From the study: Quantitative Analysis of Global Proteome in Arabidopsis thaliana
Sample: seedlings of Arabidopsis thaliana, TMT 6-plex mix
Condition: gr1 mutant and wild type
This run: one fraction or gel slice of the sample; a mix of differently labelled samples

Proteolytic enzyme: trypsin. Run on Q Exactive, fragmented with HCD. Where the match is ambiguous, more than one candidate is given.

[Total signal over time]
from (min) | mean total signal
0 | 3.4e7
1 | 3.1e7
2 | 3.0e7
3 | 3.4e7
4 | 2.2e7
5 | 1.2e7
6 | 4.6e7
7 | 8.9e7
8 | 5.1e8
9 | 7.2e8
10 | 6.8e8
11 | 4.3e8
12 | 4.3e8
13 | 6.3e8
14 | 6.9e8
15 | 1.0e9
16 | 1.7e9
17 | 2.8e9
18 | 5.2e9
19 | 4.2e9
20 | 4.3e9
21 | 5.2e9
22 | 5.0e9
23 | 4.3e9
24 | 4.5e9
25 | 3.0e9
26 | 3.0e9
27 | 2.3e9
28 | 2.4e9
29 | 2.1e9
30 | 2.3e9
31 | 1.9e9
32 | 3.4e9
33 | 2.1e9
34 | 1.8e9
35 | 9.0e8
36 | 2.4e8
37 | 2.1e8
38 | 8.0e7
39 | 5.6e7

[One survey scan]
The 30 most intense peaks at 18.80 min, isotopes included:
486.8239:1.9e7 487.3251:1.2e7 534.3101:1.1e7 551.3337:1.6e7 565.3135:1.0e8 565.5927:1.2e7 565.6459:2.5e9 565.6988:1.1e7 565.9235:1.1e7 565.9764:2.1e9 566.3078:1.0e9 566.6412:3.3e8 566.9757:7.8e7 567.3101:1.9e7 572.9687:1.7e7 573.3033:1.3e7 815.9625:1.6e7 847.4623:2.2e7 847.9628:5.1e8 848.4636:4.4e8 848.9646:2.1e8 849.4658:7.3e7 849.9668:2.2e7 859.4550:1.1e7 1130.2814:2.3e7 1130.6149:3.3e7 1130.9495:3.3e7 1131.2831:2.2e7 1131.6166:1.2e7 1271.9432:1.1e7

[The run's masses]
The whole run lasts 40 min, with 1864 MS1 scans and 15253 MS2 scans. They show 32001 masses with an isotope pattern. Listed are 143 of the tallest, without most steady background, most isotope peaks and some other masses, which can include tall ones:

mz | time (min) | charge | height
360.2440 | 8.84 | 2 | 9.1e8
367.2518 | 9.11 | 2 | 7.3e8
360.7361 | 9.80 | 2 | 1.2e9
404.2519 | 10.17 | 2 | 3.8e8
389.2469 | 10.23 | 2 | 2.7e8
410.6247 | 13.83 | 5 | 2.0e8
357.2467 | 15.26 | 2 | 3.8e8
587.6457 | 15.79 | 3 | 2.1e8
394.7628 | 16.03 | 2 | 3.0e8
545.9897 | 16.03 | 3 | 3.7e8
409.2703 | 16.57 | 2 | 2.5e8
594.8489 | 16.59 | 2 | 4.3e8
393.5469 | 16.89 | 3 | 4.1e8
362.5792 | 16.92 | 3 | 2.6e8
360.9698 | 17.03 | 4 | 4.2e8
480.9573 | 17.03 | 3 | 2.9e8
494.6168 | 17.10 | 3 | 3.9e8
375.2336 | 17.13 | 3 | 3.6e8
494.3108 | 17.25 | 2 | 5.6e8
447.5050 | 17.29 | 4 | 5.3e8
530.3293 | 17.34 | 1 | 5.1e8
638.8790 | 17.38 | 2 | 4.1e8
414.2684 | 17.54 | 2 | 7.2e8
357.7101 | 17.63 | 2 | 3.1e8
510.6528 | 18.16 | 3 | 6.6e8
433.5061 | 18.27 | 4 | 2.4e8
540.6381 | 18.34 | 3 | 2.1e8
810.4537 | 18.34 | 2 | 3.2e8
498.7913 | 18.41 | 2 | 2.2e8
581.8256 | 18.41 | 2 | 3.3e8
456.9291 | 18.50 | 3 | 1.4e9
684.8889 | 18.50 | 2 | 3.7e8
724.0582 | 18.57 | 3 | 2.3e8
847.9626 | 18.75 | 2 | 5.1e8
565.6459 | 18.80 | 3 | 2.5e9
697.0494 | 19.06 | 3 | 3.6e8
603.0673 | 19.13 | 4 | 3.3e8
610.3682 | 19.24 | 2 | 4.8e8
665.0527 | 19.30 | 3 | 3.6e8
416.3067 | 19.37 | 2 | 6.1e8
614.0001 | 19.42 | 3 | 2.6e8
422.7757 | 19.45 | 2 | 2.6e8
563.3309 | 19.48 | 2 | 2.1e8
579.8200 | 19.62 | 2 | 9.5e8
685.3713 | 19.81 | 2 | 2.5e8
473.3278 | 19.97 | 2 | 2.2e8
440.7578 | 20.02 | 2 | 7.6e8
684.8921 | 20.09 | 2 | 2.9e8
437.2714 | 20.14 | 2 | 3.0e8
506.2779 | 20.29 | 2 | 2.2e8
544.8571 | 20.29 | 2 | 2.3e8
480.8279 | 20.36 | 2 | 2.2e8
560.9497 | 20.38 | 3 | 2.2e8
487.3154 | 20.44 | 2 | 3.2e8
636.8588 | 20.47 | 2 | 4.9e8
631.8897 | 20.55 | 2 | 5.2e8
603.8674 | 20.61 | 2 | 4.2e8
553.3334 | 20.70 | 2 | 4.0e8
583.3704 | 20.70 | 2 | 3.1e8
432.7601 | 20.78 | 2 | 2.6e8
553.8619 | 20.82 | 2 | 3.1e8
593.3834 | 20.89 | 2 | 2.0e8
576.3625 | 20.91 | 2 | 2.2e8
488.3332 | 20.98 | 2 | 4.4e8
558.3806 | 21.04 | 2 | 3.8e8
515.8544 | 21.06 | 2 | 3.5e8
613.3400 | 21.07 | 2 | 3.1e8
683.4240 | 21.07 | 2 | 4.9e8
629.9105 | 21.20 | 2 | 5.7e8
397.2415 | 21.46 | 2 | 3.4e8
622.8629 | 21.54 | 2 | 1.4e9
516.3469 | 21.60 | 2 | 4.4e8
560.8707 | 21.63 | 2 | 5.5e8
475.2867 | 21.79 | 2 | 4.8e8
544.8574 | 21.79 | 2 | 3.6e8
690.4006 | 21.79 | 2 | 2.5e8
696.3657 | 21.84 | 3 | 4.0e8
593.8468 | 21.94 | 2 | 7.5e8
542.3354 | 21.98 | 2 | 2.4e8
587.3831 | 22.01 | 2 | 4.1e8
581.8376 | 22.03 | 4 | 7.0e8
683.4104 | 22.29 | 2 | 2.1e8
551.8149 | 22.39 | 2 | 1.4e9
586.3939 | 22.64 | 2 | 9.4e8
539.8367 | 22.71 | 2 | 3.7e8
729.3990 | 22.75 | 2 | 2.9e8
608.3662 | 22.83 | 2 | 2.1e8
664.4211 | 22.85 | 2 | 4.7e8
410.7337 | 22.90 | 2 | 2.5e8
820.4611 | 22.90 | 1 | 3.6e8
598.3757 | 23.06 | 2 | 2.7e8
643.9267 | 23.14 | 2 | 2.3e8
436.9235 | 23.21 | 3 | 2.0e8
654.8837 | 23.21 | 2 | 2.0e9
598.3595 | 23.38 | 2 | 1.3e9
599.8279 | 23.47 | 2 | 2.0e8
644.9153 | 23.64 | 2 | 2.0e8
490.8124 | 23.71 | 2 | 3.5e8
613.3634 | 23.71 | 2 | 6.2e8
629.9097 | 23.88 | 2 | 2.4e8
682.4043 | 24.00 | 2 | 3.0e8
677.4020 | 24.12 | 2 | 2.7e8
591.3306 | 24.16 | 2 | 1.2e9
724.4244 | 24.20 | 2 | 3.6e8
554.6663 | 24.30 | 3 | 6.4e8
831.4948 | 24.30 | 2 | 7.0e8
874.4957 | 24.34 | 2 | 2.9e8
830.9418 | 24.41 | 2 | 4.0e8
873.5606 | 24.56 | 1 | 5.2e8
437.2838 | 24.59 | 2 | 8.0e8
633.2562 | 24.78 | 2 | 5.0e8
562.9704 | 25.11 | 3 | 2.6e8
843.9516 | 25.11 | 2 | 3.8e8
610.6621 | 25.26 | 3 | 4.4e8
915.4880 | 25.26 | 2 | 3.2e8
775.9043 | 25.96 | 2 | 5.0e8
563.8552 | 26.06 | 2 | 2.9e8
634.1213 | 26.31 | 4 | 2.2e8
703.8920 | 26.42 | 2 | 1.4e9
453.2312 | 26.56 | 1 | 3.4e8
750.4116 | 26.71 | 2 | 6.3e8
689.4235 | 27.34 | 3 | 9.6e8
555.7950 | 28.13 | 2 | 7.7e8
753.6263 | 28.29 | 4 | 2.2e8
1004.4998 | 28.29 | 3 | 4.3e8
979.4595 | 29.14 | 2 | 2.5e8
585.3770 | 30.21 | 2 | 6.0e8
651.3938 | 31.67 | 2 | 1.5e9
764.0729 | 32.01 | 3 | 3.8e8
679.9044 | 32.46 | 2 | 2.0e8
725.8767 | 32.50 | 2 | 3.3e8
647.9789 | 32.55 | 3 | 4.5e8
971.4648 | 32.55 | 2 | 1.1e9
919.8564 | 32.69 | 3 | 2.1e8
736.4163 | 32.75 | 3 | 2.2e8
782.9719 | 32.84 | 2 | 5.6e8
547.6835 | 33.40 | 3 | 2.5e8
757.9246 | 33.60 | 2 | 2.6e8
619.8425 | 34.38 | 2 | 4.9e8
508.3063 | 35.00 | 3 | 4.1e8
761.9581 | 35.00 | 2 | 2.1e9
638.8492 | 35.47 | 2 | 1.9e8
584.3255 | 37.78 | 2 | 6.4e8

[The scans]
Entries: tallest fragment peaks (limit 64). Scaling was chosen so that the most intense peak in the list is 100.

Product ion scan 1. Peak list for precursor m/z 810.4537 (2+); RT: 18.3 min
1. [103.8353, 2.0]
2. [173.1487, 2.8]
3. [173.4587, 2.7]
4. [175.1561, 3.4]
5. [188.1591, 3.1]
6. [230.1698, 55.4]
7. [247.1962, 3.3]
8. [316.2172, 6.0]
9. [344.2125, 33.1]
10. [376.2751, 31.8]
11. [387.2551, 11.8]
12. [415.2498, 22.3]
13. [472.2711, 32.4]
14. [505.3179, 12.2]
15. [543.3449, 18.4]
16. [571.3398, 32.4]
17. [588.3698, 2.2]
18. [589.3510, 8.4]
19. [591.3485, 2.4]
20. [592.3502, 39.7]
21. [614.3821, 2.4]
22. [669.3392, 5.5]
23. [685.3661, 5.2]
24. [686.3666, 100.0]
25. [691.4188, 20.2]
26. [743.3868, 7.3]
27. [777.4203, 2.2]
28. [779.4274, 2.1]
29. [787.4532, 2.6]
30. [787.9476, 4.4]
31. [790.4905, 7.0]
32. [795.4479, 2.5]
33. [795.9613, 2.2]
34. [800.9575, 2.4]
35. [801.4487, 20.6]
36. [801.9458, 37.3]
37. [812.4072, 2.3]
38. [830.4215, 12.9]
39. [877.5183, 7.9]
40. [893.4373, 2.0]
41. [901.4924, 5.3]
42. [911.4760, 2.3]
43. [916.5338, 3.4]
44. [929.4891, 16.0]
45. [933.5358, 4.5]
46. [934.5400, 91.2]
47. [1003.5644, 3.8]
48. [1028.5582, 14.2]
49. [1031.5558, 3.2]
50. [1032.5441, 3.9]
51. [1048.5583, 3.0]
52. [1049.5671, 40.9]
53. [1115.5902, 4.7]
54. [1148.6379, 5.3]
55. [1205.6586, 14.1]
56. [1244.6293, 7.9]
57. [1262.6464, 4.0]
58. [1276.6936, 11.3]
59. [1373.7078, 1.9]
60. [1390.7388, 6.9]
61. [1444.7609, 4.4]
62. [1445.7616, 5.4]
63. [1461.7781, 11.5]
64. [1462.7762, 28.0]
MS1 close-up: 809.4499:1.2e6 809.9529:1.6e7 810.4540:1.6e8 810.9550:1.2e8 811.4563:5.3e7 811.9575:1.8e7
Rank 1: [TMT6plex]-NAGVN[Deamidated]GSVVSEK[TMT6plex], 0.99
Source protein: Chaperonin 60 subunit beta 1, chloroplastic (CPN60B1, P21240) (or a close relative)
What each peak is:
ion	m/z
tag ion	230.1698
a1	316.2172
b1	344.2125
y1	376.2751
a2	387.2551
b2	415.2498
b3	472.2711
y2	505.3179
a4	543.3449
b4	571.3398
y3	592.3502
b5-NH3	669.3392
b5	686.3666
y4	691.4188
b6	743.3868
y5	790.4905
parent-H2O++	801.4487
parent-NH3++	801.9458
b7-H2O	812.4072
b7	830.4215
y6	877.5183
a8	901.4924
b8-H2O	911.4760
y7-H2O	916.5338
b8	929.4891
y7	934.5400
b9	1028.5582
y8-H2O	1031.5558
y8-NH3	1032.5441
y8	1049.5671
b10	1115.5902
y9	1148.6379
y10	1205.6586
b11	1244.6293
y11	1276.6936

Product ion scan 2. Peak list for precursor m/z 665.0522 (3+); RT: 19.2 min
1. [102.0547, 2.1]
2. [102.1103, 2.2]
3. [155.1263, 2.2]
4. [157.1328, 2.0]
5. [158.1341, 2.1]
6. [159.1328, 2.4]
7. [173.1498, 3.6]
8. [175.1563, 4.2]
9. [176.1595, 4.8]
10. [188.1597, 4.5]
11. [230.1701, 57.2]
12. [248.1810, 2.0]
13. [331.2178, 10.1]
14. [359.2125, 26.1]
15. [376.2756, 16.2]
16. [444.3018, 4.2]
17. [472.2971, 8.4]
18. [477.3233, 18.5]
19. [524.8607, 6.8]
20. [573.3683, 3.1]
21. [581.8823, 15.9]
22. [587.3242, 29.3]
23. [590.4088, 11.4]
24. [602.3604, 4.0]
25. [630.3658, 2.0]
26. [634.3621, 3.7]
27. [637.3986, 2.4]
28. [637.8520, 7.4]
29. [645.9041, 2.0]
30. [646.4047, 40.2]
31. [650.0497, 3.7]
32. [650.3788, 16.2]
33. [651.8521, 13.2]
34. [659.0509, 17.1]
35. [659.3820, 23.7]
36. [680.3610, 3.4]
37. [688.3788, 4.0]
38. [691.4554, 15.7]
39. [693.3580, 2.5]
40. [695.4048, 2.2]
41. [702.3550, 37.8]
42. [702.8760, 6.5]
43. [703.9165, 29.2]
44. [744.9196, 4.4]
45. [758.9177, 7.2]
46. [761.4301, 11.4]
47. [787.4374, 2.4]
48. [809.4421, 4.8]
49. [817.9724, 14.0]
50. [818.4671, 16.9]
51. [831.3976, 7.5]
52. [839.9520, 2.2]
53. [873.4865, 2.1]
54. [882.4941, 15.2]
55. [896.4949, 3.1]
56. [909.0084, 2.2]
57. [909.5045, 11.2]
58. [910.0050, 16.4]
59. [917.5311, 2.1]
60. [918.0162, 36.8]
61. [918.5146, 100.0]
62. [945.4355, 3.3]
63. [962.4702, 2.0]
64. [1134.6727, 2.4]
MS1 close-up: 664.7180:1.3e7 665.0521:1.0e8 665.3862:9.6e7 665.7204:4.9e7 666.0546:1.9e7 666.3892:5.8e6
Rank 1: [TMT6plex]-EIDDENK[TMT6plex]TLTK[TMT6plex], 0.99
Source protein: AT4G23670 protein (At4g23670, Q9SUR0)
What each peak is:
ion	m/z
imm(E)	102.0547
tag ion	230.1701
a1	331.2178
b1	359.2125
y1	376.2756
a2	444.3018
b2	472.2971
y2	477.3233
y5++	524.8607
y6-NH3++	573.3683
y6++	581.8823
b3	587.3242
y3	590.4088
y7-H2O++	637.3986
y7++	646.4047
b7++	651.8521
parent-H2O+++	659.0509
parent-NH3+++	659.3820
y4	691.4554
y8-NH3++	695.4048
b4	702.3550
y8++	703.9165
b9++	758.9177
y9++	761.4301
b10++	809.4421
y10++	817.9724
y10++ isotope	818.4671
b5	831.3976
b6	945.4355

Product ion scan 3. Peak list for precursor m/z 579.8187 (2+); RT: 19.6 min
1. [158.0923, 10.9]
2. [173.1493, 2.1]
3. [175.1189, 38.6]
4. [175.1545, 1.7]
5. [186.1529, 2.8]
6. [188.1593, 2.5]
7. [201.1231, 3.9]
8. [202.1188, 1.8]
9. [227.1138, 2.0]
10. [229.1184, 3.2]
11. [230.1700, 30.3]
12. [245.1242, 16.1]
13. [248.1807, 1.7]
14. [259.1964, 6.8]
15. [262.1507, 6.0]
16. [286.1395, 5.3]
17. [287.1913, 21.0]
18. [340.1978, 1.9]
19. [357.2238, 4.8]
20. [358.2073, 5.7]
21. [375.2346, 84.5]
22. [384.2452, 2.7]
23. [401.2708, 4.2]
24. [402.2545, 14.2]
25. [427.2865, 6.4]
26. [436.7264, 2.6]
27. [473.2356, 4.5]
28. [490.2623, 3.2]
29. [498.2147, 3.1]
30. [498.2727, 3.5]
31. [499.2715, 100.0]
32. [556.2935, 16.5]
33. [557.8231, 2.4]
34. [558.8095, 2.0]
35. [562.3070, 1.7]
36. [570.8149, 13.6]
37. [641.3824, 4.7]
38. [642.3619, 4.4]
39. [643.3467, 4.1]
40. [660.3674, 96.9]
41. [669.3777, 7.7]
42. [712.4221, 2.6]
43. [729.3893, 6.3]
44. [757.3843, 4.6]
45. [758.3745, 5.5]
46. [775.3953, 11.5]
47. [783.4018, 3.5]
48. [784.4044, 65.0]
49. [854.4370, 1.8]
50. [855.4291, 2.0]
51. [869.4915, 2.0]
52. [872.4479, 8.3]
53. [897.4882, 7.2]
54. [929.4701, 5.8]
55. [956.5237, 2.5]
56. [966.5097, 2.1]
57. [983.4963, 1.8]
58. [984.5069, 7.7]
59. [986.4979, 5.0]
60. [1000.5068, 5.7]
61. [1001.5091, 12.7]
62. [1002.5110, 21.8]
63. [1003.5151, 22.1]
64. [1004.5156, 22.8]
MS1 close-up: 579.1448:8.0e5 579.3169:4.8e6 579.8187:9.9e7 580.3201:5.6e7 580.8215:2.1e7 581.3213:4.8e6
Rank 1: [TMT6plex]-GPN[Deamidated]GLDLSR, 0.99
Source protein: Photosystem II CP43 reaction center protein (psbC, P56778)
What each peak is:
ion	m/z
y1-NH3	158.0923
y1	175.1189
int. LS	201.1231
int. LD	229.1184
tag ion	230.1700
y2-NH3	245.1242
a1	259.1964
y2	262.1507
int. N[Deamidated]GL	286.1395
b1	287.1913
y3-H2O	357.2238
y3-NH3	358.2073
y3	375.2346
b2	384.2452
y8++	436.7264
y4-NH3	473.2356
y4	490.2623
b3	499.2715
b4	556.2935
parent-H2O++	570.8149
a5	641.3824
y6-H2O	642.3619
y6-NH3	643.3467
y6	660.3674
b5	669.3777
y7-H2O	757.3843
y7-NH3	758.3745
y7	775.3953
b6	784.4044
y8-H2O	854.4370
y8-NH3	855.4291
a7	869.4915
y8	872.4479
b7	897.4882
b8-H2O	966.5097

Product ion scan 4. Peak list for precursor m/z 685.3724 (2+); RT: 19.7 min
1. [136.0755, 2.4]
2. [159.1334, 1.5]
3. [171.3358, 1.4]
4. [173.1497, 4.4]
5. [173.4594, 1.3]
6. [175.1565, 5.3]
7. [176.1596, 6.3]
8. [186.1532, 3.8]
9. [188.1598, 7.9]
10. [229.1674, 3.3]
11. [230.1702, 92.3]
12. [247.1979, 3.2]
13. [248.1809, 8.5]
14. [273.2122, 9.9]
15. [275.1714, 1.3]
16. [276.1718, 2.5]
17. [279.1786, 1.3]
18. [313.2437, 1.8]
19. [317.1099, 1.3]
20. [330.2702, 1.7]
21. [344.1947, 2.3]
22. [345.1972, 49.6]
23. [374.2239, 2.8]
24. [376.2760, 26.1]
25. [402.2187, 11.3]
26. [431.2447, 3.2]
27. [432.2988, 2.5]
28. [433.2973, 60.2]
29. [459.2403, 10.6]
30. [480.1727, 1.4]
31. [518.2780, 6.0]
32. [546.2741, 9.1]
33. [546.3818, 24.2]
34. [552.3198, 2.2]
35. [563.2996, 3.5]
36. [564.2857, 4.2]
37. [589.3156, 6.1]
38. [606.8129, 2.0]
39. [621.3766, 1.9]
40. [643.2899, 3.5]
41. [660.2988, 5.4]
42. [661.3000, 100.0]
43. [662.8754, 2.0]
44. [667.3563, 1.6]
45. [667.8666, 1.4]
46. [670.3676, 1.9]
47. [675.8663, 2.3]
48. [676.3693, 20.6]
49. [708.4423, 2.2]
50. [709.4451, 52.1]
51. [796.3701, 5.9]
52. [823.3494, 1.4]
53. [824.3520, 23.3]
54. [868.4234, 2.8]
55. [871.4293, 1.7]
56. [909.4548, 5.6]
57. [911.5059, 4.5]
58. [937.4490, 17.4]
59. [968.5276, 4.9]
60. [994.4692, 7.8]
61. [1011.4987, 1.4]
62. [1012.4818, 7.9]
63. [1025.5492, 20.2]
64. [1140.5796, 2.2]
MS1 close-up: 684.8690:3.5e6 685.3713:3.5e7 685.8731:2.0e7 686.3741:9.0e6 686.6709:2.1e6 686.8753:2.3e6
Rank 1: [TMT6plex]-DGGSDYLGK[TMT6plex], 0.99
Source protein: Bifunctional enolase 2/transcriptional activator (ENO2, P25696)
What each peak is:
ion	m/z
imm(Y)	136.0755
tag ion	230.1702
int. GGSD	317.1099
b1	345.1972
a2	374.2239
y1	376.2760
b2	402.2187
a3	431.2447
y2	433.2973
b3	459.2403
a4	518.2780
b4	546.2741
y3	546.3818
b5-H2O	643.2899
b5	661.3000
parent-H2O++	676.3693
y4	709.4451
a7	909.4548
y6	911.5059
b7	937.4490
y7	968.5276
b8	994.4692
y8	1025.5492

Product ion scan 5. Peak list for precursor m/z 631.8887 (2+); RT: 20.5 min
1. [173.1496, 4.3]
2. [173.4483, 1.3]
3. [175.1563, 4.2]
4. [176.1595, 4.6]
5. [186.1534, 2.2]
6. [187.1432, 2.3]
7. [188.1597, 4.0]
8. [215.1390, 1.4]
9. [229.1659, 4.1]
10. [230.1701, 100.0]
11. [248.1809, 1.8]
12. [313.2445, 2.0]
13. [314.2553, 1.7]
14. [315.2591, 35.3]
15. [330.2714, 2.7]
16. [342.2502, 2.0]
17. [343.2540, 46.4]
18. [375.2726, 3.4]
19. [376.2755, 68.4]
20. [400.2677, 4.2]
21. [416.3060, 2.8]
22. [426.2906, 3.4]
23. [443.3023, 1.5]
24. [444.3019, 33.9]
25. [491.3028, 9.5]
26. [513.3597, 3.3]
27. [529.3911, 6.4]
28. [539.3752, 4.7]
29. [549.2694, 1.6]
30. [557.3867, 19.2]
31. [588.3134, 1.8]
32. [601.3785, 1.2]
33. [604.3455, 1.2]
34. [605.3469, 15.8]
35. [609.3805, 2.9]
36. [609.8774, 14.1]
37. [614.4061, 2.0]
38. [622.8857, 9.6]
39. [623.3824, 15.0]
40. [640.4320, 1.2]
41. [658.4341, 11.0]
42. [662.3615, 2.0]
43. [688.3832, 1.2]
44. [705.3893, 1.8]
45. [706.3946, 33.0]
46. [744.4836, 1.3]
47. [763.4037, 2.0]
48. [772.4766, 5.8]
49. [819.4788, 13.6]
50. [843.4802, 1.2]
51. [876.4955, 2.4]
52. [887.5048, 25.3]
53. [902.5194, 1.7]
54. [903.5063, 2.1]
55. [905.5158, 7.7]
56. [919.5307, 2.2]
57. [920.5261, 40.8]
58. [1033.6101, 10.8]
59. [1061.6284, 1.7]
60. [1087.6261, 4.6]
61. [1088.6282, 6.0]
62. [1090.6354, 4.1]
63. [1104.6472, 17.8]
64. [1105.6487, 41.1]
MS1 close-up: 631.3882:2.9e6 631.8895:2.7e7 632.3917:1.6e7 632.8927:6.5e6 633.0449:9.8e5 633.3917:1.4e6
Rank 1: [TMT6plex]-ITITNDK[TMT6plex], 0.99
Source protein: Heat shock 70 kDa protein 1 (HSP70-1, P22953) (or a close relative)
What each peak is:
ion	m/z
int. TI-CO	187.1432
int. TI	215.1390
tag ion	230.1701
a1	315.2591
b1	343.2540
y1	376.2755
a2	416.3060
b2-H2O	426.2906
b2	444.3019
y2	491.3028
a3	529.3911
b3-H2O	539.3752
b3	557.3867
y3-NH3	588.3134
y3	605.3469
parent-H2O++	622.8857
parent-NH3++	623.3824
b4	658.4341
y4-H2O	688.3832
y4	706.3946
a5	744.4836
b5	772.4766
y5	819.4788
b6	887.5048
y6-H2O	902.5194
y6-NH3	903.5063
y6	920.5261

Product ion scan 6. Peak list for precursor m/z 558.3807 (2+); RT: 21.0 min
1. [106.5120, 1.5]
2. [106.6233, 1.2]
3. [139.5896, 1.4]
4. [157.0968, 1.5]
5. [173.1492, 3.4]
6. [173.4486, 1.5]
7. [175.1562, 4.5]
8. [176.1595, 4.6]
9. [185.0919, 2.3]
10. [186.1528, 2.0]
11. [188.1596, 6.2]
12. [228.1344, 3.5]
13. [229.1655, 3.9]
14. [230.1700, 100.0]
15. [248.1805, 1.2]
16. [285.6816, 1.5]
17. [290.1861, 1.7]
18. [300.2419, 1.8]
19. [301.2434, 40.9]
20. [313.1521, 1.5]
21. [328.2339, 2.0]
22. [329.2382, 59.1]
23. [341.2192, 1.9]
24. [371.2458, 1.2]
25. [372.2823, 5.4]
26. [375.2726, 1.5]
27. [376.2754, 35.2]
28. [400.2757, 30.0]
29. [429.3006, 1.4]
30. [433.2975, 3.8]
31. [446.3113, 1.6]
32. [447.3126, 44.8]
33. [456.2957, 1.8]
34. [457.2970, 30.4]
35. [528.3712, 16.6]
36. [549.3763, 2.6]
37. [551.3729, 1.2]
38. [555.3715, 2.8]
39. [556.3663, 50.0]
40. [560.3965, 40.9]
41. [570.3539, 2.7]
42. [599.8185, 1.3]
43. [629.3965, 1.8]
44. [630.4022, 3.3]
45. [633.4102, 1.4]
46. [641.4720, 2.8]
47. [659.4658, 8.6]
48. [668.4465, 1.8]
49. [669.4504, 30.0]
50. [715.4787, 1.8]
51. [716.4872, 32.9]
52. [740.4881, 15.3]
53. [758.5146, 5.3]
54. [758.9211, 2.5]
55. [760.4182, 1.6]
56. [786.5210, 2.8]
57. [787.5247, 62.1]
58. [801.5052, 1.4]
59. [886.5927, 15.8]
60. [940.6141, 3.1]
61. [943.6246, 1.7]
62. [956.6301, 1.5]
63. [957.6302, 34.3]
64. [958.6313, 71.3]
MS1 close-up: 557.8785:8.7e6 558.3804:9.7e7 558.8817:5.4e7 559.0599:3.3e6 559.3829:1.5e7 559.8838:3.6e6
Rank 1: [TMT6plex]-VAGVIAK[TMT6plex], 0.99
Source protein: Ferredoxin-dependent glutamate synthase 1, chloroplastic/mitochondrial (GLU1, Q9ZNZ7)
What each peak is:
ion	m/z
int. GV	157.0968
int. AGV	228.1344
tag ion	230.1700
a1	301.2434
b1	329.2382
int. AGVI	341.2192
a2	372.2823
y1	376.2754
b2	400.2757
a3	429.3006
y2	447.3126
b3	457.2970
a4	528.3712
parent-H2O++	549.3763
b4	556.3663
y3	560.3965
y4	659.4658
b5	669.4504
y5	716.4872
b6	740.4881
y6	787.5247

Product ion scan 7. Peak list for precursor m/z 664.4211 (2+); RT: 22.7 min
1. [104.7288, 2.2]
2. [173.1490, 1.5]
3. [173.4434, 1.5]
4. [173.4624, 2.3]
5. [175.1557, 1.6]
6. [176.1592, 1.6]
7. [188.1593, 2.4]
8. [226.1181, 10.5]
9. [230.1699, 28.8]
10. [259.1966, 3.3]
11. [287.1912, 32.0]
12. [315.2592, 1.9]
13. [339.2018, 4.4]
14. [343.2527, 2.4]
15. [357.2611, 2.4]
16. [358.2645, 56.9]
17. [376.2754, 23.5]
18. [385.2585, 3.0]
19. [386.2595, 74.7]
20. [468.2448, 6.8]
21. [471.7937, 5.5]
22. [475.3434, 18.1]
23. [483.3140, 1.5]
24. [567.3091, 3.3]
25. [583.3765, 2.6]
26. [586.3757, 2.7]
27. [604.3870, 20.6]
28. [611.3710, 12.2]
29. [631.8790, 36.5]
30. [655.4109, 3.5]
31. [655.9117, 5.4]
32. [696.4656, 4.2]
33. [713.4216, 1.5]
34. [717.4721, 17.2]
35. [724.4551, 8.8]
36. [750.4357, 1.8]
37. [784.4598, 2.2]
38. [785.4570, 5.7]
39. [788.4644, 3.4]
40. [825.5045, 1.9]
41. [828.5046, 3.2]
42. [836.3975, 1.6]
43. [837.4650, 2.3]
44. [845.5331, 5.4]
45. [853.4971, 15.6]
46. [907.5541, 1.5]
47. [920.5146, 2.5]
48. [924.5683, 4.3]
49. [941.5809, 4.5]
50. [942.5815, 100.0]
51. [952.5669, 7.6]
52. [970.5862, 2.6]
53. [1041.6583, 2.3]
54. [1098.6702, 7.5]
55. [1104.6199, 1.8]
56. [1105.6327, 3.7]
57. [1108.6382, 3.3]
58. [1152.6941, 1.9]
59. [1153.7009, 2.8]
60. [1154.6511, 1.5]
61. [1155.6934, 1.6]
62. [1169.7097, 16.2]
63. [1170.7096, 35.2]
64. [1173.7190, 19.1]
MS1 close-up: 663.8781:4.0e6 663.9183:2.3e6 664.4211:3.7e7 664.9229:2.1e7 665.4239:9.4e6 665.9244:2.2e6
Rank 1: [TMT6plex]-GVPQIEVK[TMT6plex], 0.99
Source protein: Heat shock 70 kDa protein 6, chloroplastic (HSP70-6, Q9STW6) (or a close relative)
What each peak is:
ion	m/z
int. PQ	226.1181
tag ion	230.1699
a1	259.1966
b1	287.1912
int. PQI	339.2018
a2	358.2645
y1	376.2754
b2	386.2595
int. PQIE	468.2448
y6++	471.7937
y2	475.3434
b3	483.3140
int. PQIEV	567.3091
a4	583.3765
y3-H2O	586.3757
y3	604.3870
b4	611.3710
parent-H2O++	655.4109
parent-NH3++	655.9117
y4	717.4721
b5	724.4551
a6	825.5045
y5-NH3	828.5046
y5	845.5331
b6	853.4971
y6-H2O	924.5683
y6	942.5815
b7	952.5669
y7	1041.6583

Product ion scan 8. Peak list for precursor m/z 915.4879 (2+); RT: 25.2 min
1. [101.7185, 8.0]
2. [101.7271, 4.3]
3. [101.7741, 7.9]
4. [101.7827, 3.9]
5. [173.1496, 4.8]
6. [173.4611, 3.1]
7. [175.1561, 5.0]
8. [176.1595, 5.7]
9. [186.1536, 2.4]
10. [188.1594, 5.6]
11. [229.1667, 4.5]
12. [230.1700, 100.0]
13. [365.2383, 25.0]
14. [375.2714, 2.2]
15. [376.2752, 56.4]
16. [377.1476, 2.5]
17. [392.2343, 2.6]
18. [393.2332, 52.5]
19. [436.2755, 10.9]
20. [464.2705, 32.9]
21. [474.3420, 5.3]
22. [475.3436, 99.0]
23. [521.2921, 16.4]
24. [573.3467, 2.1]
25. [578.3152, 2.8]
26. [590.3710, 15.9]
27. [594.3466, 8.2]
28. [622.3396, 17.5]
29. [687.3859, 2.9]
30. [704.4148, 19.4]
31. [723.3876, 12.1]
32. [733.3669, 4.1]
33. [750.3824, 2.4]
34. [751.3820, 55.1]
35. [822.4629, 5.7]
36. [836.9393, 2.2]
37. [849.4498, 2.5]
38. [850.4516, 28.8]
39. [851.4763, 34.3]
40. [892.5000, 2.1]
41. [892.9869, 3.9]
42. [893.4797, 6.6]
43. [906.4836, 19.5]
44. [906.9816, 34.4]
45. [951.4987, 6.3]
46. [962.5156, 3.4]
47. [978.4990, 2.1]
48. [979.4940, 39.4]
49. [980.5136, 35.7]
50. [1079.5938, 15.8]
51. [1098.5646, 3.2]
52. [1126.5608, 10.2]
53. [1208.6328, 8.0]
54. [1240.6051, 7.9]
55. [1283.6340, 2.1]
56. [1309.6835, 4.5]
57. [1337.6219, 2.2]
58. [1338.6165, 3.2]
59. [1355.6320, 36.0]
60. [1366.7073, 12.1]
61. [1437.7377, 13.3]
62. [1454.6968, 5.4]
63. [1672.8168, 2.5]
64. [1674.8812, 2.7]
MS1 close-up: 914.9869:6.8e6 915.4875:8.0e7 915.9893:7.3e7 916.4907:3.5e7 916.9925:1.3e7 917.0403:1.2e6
Rank 1: [TMT6plex]-YAGTEVEFNDVK[TMT6plex], 0.99
Source protein: 20 kDa chaperonin, chloroplastic (CPN20, O65282)
What each peak is:
ion	m/z
tag ion	230.1700
a1	365.2383
y1	376.2752
int. FND	377.1476
b1	393.2332
a2	436.2755
b2	464.2705
y2	475.3436
b3	521.2921
y3-NH3	573.3467
y3	590.3710
a4	594.3466
b4	622.3396
y4-NH3	687.3859
y4	704.4148
a5	723.3876
b5-H2O	733.3669
b5	751.3820
b6	850.4516
y5	851.4763
parent-H2O++	906.4836
parent-NH3++	906.9816
a7	951.4987
y6-H2O	962.5156
b7	979.4940
y7	1079.5938
a8	1098.5646
b8	1126.5608
y8	1208.6328
b9	1240.6051
y9	1309.6835
b10-H2O	1337.6219
b10-NH3	1338.6165
b10	1355.6320
y10	1366.7073
y11	1437.7377
b11	1454.6968

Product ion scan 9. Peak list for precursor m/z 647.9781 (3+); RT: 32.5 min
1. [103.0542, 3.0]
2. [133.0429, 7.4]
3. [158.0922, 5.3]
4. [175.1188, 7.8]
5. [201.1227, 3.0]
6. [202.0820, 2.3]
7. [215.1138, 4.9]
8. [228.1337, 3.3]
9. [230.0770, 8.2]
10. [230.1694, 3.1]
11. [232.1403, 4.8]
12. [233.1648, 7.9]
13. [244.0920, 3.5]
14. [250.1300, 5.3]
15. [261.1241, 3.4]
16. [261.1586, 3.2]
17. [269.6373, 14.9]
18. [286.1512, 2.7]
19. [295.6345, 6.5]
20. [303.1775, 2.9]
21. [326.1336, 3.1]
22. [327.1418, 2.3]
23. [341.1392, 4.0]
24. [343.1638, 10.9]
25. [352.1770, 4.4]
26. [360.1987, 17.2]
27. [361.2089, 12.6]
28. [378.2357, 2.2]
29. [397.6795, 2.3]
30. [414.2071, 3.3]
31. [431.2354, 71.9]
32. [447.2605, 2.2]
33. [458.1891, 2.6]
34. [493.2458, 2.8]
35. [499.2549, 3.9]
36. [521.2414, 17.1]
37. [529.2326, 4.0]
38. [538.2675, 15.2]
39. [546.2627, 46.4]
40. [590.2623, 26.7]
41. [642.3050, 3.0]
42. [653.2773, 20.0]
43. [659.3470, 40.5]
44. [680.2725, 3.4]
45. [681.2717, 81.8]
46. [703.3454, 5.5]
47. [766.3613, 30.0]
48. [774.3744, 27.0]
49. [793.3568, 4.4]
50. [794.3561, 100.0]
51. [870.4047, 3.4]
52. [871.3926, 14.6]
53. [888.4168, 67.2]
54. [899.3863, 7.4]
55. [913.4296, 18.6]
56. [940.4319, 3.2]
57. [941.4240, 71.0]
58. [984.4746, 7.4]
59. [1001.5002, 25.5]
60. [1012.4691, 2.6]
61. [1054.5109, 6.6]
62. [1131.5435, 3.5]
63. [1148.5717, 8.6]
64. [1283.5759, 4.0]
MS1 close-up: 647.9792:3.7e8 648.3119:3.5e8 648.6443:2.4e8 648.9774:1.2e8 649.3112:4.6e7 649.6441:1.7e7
Rank 1: [TMT6plex]-MC[Carbamidomethyl]C[Carbamidomethyl]LFINDLDAGAGR, 0.99
Source protein: Ribulose bisphosphate carboxylase/oxygenase activase, chloroplastic (RCA, P10896)
What each peak is:
ion	m/z
imm(C(cam))	133.0429
y1-NH3	158.0922
y1	175.1188
int. ND-CO	202.0820
y2-NH3	215.1138
int. IN	228.1337
int. ND	230.0770
tag ion	230.1694
y2	232.1403
int. LF-CO	233.1648
int. DAG	244.0920
int. LF	261.1586
y3-NH3	286.1512
y3	303.1775
int. IND	343.1638
y4	360.1987
b1	361.2089
y5-NH3	414.2071
y5	431.2354
int. NDLD	458.1891
a2	493.2458
b2	521.2414
y6-NH3	529.2326
y6	546.2627
parent-NH3+++	642.3050
a3	653.2773
y7	659.3470
b3	681.2717
a4	766.3613
y8	774.3744
b4	794.3561
y9-H2O	870.4047
y9-NH3	871.3926
y9	888.4168
a5	913.4296
b5	941.4240
y10-NH3	984.4746
y10	1001.5002
b6	1054.5109
y11-NH3	1131.5435
y11	1148.5717
b8	1283.5759

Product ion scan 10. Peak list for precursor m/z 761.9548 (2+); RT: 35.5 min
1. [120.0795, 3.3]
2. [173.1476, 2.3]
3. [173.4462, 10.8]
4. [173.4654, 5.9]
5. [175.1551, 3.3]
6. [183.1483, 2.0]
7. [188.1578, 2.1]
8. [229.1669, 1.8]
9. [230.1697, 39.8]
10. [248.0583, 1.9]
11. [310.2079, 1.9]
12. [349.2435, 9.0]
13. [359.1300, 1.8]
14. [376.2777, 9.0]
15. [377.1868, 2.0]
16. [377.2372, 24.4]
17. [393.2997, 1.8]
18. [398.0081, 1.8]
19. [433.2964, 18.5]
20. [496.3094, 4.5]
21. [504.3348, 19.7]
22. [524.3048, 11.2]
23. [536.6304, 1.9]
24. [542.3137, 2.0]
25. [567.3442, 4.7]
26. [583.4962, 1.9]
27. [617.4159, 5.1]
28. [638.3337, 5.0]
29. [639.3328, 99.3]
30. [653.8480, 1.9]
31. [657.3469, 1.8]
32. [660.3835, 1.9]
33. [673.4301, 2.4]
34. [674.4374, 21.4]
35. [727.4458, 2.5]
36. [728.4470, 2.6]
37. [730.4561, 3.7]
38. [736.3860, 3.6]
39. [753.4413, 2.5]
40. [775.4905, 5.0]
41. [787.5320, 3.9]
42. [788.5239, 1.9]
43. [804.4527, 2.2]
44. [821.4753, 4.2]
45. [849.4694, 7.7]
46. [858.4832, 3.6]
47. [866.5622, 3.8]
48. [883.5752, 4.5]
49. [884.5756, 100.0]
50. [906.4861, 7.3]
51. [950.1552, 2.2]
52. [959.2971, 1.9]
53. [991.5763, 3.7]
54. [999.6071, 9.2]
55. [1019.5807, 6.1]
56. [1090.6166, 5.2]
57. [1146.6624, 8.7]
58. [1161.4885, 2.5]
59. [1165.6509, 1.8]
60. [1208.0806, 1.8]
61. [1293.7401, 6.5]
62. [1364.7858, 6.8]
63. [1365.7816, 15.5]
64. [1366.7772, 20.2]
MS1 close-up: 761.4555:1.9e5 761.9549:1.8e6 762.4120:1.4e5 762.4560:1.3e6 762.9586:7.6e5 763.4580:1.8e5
Rank 1: [TMT6plex]-FFDPLGLAGK[TMT6plex], 0.99
Source protein: Chlorophyll a-b binding protein, chloroplastic (AN1_LOCUS1714, A0A654EA44)
What each peak is:
ion	m/z
imm(F)	120.0795
tag ion	230.1697
a1	349.2435
y1	376.2777
b1	377.2372
y2	433.2964
a2	496.3094
y3	504.3348
b2	524.3048
y4	617.4159
b3	639.3328
y5	674.4374
b4	736.3860
parent-NH3++	753.4413
y6	787.5320
a5	821.4753
b5	849.4694
y7	884.5756
b6	906.4861
a7	991.5763
y8	999.6071
b7	1019.5807
b8	1090.6166
y9	1146.6624

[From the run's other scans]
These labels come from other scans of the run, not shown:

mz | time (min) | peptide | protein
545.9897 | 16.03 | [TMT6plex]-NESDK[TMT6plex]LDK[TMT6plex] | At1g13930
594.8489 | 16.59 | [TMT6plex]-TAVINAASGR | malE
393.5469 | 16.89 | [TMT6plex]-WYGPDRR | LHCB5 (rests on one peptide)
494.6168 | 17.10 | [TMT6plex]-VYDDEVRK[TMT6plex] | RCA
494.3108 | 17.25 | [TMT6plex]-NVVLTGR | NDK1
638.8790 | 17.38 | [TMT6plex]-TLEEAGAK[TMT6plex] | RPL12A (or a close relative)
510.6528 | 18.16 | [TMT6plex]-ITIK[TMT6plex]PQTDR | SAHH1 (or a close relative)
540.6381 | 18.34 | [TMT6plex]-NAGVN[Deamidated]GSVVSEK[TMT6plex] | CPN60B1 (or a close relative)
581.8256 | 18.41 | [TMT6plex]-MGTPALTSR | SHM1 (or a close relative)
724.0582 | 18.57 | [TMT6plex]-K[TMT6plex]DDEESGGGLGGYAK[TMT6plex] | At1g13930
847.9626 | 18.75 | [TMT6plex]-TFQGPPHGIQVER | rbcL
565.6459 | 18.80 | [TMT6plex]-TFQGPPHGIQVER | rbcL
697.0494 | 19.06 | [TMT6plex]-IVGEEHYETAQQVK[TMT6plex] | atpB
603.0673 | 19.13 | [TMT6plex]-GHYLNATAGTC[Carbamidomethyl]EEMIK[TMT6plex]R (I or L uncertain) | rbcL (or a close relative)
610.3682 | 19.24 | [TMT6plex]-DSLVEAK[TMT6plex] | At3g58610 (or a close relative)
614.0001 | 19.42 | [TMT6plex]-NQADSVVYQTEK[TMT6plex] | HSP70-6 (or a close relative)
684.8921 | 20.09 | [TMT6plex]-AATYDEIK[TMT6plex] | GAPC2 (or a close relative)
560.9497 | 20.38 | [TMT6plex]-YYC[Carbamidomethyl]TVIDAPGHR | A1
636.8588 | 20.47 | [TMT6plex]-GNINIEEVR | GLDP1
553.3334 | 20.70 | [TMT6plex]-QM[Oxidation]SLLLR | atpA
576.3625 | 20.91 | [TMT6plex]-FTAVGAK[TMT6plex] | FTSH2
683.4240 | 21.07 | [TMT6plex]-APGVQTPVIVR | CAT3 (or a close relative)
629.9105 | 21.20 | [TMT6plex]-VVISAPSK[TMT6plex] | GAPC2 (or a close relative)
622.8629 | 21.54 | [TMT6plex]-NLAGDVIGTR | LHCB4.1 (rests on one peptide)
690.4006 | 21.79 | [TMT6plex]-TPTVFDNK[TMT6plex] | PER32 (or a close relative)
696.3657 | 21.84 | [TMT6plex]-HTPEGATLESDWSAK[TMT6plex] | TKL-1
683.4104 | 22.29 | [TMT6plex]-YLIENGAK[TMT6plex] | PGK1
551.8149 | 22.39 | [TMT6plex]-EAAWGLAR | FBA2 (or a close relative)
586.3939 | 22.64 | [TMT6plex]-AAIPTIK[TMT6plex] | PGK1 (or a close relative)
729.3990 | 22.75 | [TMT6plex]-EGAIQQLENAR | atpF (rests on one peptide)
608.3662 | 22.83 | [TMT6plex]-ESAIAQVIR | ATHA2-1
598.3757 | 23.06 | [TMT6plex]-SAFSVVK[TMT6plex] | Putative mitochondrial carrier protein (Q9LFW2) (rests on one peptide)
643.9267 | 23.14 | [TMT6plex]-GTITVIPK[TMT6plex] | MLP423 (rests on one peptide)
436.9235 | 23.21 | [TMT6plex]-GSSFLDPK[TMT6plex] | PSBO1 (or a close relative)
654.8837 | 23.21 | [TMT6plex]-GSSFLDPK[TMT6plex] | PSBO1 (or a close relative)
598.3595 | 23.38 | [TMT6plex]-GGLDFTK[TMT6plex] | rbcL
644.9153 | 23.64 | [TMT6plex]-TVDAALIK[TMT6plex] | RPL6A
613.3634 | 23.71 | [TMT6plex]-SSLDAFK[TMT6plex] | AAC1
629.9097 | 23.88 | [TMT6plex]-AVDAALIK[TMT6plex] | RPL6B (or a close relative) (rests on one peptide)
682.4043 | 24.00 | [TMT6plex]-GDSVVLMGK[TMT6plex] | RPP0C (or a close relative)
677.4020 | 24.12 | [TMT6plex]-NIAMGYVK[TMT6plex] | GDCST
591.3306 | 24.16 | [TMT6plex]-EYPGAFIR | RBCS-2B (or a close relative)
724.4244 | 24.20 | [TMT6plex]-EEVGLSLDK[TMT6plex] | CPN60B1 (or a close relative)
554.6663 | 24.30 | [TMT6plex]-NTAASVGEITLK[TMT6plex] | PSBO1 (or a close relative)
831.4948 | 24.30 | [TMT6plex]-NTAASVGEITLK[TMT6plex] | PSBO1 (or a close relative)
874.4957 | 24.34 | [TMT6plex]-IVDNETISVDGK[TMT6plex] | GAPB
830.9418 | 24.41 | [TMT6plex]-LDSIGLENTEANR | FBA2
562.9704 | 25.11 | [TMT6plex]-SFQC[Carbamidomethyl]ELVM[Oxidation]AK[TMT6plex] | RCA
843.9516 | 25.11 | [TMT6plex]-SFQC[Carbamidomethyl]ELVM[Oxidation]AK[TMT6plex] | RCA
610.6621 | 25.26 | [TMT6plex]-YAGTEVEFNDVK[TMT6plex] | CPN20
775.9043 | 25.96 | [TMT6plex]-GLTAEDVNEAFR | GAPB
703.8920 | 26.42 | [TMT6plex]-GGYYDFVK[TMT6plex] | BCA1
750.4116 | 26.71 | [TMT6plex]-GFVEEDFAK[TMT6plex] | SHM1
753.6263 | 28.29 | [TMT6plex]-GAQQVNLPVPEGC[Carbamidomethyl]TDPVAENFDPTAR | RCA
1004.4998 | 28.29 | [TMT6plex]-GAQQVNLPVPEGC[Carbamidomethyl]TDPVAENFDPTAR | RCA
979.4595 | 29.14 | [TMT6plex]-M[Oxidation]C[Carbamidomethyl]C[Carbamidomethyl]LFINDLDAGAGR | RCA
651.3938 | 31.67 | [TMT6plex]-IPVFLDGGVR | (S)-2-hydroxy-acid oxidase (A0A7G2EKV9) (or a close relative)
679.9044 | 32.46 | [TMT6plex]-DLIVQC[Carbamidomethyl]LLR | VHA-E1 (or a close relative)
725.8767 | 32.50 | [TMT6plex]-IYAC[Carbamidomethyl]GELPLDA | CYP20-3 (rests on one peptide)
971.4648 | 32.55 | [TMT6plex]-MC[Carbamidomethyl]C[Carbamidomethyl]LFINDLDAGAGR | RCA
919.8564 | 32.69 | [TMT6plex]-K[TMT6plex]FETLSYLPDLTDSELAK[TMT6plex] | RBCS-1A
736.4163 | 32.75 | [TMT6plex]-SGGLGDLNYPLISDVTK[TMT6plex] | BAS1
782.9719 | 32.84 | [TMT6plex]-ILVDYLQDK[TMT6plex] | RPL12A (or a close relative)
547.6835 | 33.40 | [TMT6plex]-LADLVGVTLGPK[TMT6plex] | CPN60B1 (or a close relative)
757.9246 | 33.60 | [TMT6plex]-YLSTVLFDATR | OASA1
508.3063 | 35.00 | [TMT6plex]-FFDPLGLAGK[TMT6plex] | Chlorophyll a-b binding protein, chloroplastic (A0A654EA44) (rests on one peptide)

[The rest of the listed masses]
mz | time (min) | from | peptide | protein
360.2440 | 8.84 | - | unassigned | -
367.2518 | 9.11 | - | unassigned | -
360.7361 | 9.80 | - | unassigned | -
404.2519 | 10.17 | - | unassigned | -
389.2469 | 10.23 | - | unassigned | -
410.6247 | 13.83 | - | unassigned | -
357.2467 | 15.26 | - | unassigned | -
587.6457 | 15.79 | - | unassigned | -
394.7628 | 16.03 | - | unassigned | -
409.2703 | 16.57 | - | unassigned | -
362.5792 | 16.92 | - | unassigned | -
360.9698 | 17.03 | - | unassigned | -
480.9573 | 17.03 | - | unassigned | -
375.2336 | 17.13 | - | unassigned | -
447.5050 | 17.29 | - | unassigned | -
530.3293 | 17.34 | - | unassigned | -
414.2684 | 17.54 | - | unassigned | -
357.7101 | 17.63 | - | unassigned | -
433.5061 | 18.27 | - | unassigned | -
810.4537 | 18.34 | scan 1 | [TMT6plex]-NAGVN[Deamidated]GSVVSEK[TMT6plex] | CPN60B1 (or a close relative)
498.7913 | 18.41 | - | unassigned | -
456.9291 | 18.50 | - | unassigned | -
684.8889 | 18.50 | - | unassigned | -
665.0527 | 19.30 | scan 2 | [TMT6plex]-EIDDENK[TMT6plex]TLTK[TMT6plex] | AT4G23670 protein (Q9SUR0)
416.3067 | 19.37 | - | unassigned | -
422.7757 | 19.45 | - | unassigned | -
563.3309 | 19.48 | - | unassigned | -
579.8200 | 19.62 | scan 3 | [TMT6plex]-GPN[Deamidated]GLDLSR | psbC
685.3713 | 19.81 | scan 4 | [TMT6plex]-DGGSDYLGK[TMT6plex] | ENO2
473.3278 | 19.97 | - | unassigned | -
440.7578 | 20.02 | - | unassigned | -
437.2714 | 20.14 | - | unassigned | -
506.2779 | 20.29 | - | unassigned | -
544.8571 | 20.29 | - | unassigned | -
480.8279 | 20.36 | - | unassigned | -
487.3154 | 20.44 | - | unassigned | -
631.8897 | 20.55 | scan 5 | [TMT6plex]-ITITNDK[TMT6plex] | HSP70-1 (or a close relative)
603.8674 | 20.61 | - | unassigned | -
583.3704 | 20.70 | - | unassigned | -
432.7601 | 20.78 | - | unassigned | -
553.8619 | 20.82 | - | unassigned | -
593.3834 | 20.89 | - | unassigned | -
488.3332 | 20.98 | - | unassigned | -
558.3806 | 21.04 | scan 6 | [TMT6plex]-VAGVIAK[TMT6plex] | GLU1
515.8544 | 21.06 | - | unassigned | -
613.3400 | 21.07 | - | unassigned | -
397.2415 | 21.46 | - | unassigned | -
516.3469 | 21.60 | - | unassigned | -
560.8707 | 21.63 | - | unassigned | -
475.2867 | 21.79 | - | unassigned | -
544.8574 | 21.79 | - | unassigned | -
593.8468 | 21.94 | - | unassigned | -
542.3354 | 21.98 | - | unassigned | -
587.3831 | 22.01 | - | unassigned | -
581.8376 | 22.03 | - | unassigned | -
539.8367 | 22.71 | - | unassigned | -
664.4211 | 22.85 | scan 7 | [TMT6plex]-GVPQIEVK[TMT6plex] | HSP70-6 (or a close relative)
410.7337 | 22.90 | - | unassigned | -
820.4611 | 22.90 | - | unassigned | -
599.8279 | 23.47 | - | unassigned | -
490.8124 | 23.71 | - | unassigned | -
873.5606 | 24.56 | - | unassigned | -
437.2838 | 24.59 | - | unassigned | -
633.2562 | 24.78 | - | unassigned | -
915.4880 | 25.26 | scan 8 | [TMT6plex]-YAGTEVEFNDVK[TMT6plex] | CPN20
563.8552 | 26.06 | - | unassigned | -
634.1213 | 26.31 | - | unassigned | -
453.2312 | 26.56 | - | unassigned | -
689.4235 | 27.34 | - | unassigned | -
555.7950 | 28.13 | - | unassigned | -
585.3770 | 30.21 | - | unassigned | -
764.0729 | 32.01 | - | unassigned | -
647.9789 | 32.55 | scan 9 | [TMT6plex]-MC[Carbamidomethyl]C[Carbamidomethyl]LFINDLDAGAGR | RCA
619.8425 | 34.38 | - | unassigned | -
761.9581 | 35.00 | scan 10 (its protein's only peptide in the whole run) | [TMT6plex]-FFDPLGLAGK[TMT6plex] | Chlorophyll a-b binding protein, chloroplastic (A0A654EA44) (rests on one peptide)
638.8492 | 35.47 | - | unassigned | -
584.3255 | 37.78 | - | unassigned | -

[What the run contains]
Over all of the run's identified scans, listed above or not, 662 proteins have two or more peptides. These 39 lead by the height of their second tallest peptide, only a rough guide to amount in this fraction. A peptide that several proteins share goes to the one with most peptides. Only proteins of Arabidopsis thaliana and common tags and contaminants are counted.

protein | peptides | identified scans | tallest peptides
Ribulose bisphosphate carboxylase large chain (rbcL, O03042) | 23 | 71 | 2.5e9 1.3e9 3.3e8
Oxygen-evolving enhancer protein 1-1, chloroplastic (PSBO1, P23321) | 4 | 17 | 2.0e9 7.0e8 3.1e7
Ribulose bisphosphate carboxylase/oxygenase activase, chloroplastic (RCA, P10896) | 16 | 54 | 1.1e9 4.3e8 3.9e8
Large ribosomal subunit protein bL12cz (RPL12A, P36210) (or a close relative) | 4 | 8 | 5.6e8 4.1e8 1.1e7
Transketolase-1, chloroplastic (TKL-1, Q8RWV0) | 7 | 18 | 6.5e8 4.0e8 2.2e7
Fructose-bisphosphate aldolase 2, chloroplastic (FBA2, Q944G9) | 8 | 12 | 1.4e9 4.0e8 1.5e8
Heat shock 70 kDa protein 1 (HSP70-1, P22953) | 8 | 17 | 5.2e8 3.3e8 5.7e7
Serine hydroxymethyltransferase 1, mitochondrial (SHM1, Q9SZJ5) | 4 | 8 | 6.3e8 3.3e8 2.9e7
Chaperonin 60 subunit beta 1, chloroplastic (CPN60B1, P21240) (or a close relative) | 3 | 11 | 3.6e8 3.2e8 2.5e8
Glyceraldehyde-3-phosphate dehydrogenase GAPC2, cytosolic (GAPC2, Q9FX54) (or a close relative) | 9 | 15 | 5.7e8 2.9e8 1.1e8
Glyceraldehyde-3-phosphate dehydrogenase GAPB, chloroplastic (GAPB, P25857) | 6 | 13 | 5.0e8 2.9e8 6.5e7
Heat shock 70 kDa protein 6, chloroplastic (HSP70-6, Q9STW6) | 6 | 17 | 4.7e8 2.6e8 8.9e7
(S)-2-hydroxy-acid oxidase (AT9943_LOCUS11023, A0A7G2EKV9) | 10 | 22 | 1.5e9 2.4e8 1.1e8
Nodulin-related protein 2 (At1g13930, Q9XI93) | 3 | 9 | 3.7e8 2.3e8 9.2e5
Phosphoglycerate kinase 1, chloroplastic (PGK1, Q9LD57) | 6 | 13 | 9.4e8 2.1e8 9.8e7
Ferredoxin-dependent glutamate synthase 1, chloroplastic/mitochondrial (GLU1, Q9ZNZ7) | 7 | 14 | 3.8e8 1.9e8 2.4e7
AT4G23670 protein (At4g23670, Q9SUR0) | 3 | 9 | 3.6e8 1.9e8 2.8e6
Large ribosomal subunit protein uL10x (RPP0C, P57691) | 4 | 17 | 3.0e8 1.7e8 8.6e7
Phosphoglycerate kinase 3, cytosolic (PGK3, Q9SAJ4) | 4 | 13 | 1.7e8 1.6e8 6.2e7
ATP-dependent zinc metalloprotease FTSH 2, chloroplastic (FTSH2, O80860) | 4 | 12 | 2.2e8 1.6e8 3.9e7
Aminomethyltransferase, mitochondrial (GDCST, O65396) | 5 | 11 | 2.7e8 1.6e8 3.8e7
Oxygen-evolving enhancer protein 3-1, chloroplastic (PSBQ1, Q9XFT3) | 3 | 10 | 1.8e8 1.5e8 4.2e7
Glutathione S-transferase F9 (GSTF9, O80852) | 3 | 6 | 1.6e8 1.5e8 1.9e6
Nucleoside diphosphate kinase 1 (NDK1, P39207) | 4 | 7 | 5.6e8 1.4e8 1.0e8
Elongation factor 2 (LOS1, Q9ASR1) | 11 | 25 | 1.5e8 1.3e8 4.9e7
Ketol-acid reductoisomerase, chloroplastic (At3g58610, Q05758) | 2 | 4 | 4.8e8 1.3e8
2-Cys peroxiredoxin BAS1, chloroplastic (BAS1, Q96291) | 4 | 12 | 2.2e8 1.2e8 1.2e8
Chaperonin CPN60, mitochondrial (CPN60, P29197) | 3 | 6 | 1.6e8 1.2e8 2.7e6
Cysteine synthase 1 (OASA1, P47998) | 4 | 11 | 2.6e8 1.1e8 5.5e7
Chaperone protein ClpC1, chloroplastic (CLPC1, Q9FI56) | 8 | 13 | 1.7e8 9.7e7 2.8e7
Ferredoxin--nitrite reductase, chloroplastic (NIR1, Q39161) | 6 | 10 | 1.4e8 9.7e7 7.2e6
Small ribosomal subunit protein bS1c (RPS1, Q93VC7) | 3 | 14 | 1.2e8 9.4e7 5.3e7
ATP synthase subunit beta, chloroplastic (atpB, P19366) | 6 | 19 | 3.6e8 8.9e7 4.2e6
Beta carbonic anhydrase 4 (BCA4, Q94CE4) | 4 | 5 | 1.1e8 8.4e7 1.7e7
Photosystem II CP43 reaction center protein (psbC, P56778) | 5 | 9 | 9.5e8 8.1e7 6.0e6
Adenosylhomocysteinase 1 (SAHH1, O23255) | 5 | 12 | 6.6e8 7.5e7 6.5e7
LL-diaminopimelate aminotransferase, chloroplastic (DAP, Q93ZN9) | 2 | 4 | 7.5e7 7.3e7
Phosphoribulokinase, chloroplastic (At1g32060, P25697) | 4 | 12 | 1.3e8 7.1e7 1.7e7
20 kDa chaperonin, chloroplastic (CPN20, O65282) | 4 | 10 | 4.4e8 7.0e7 5.5e6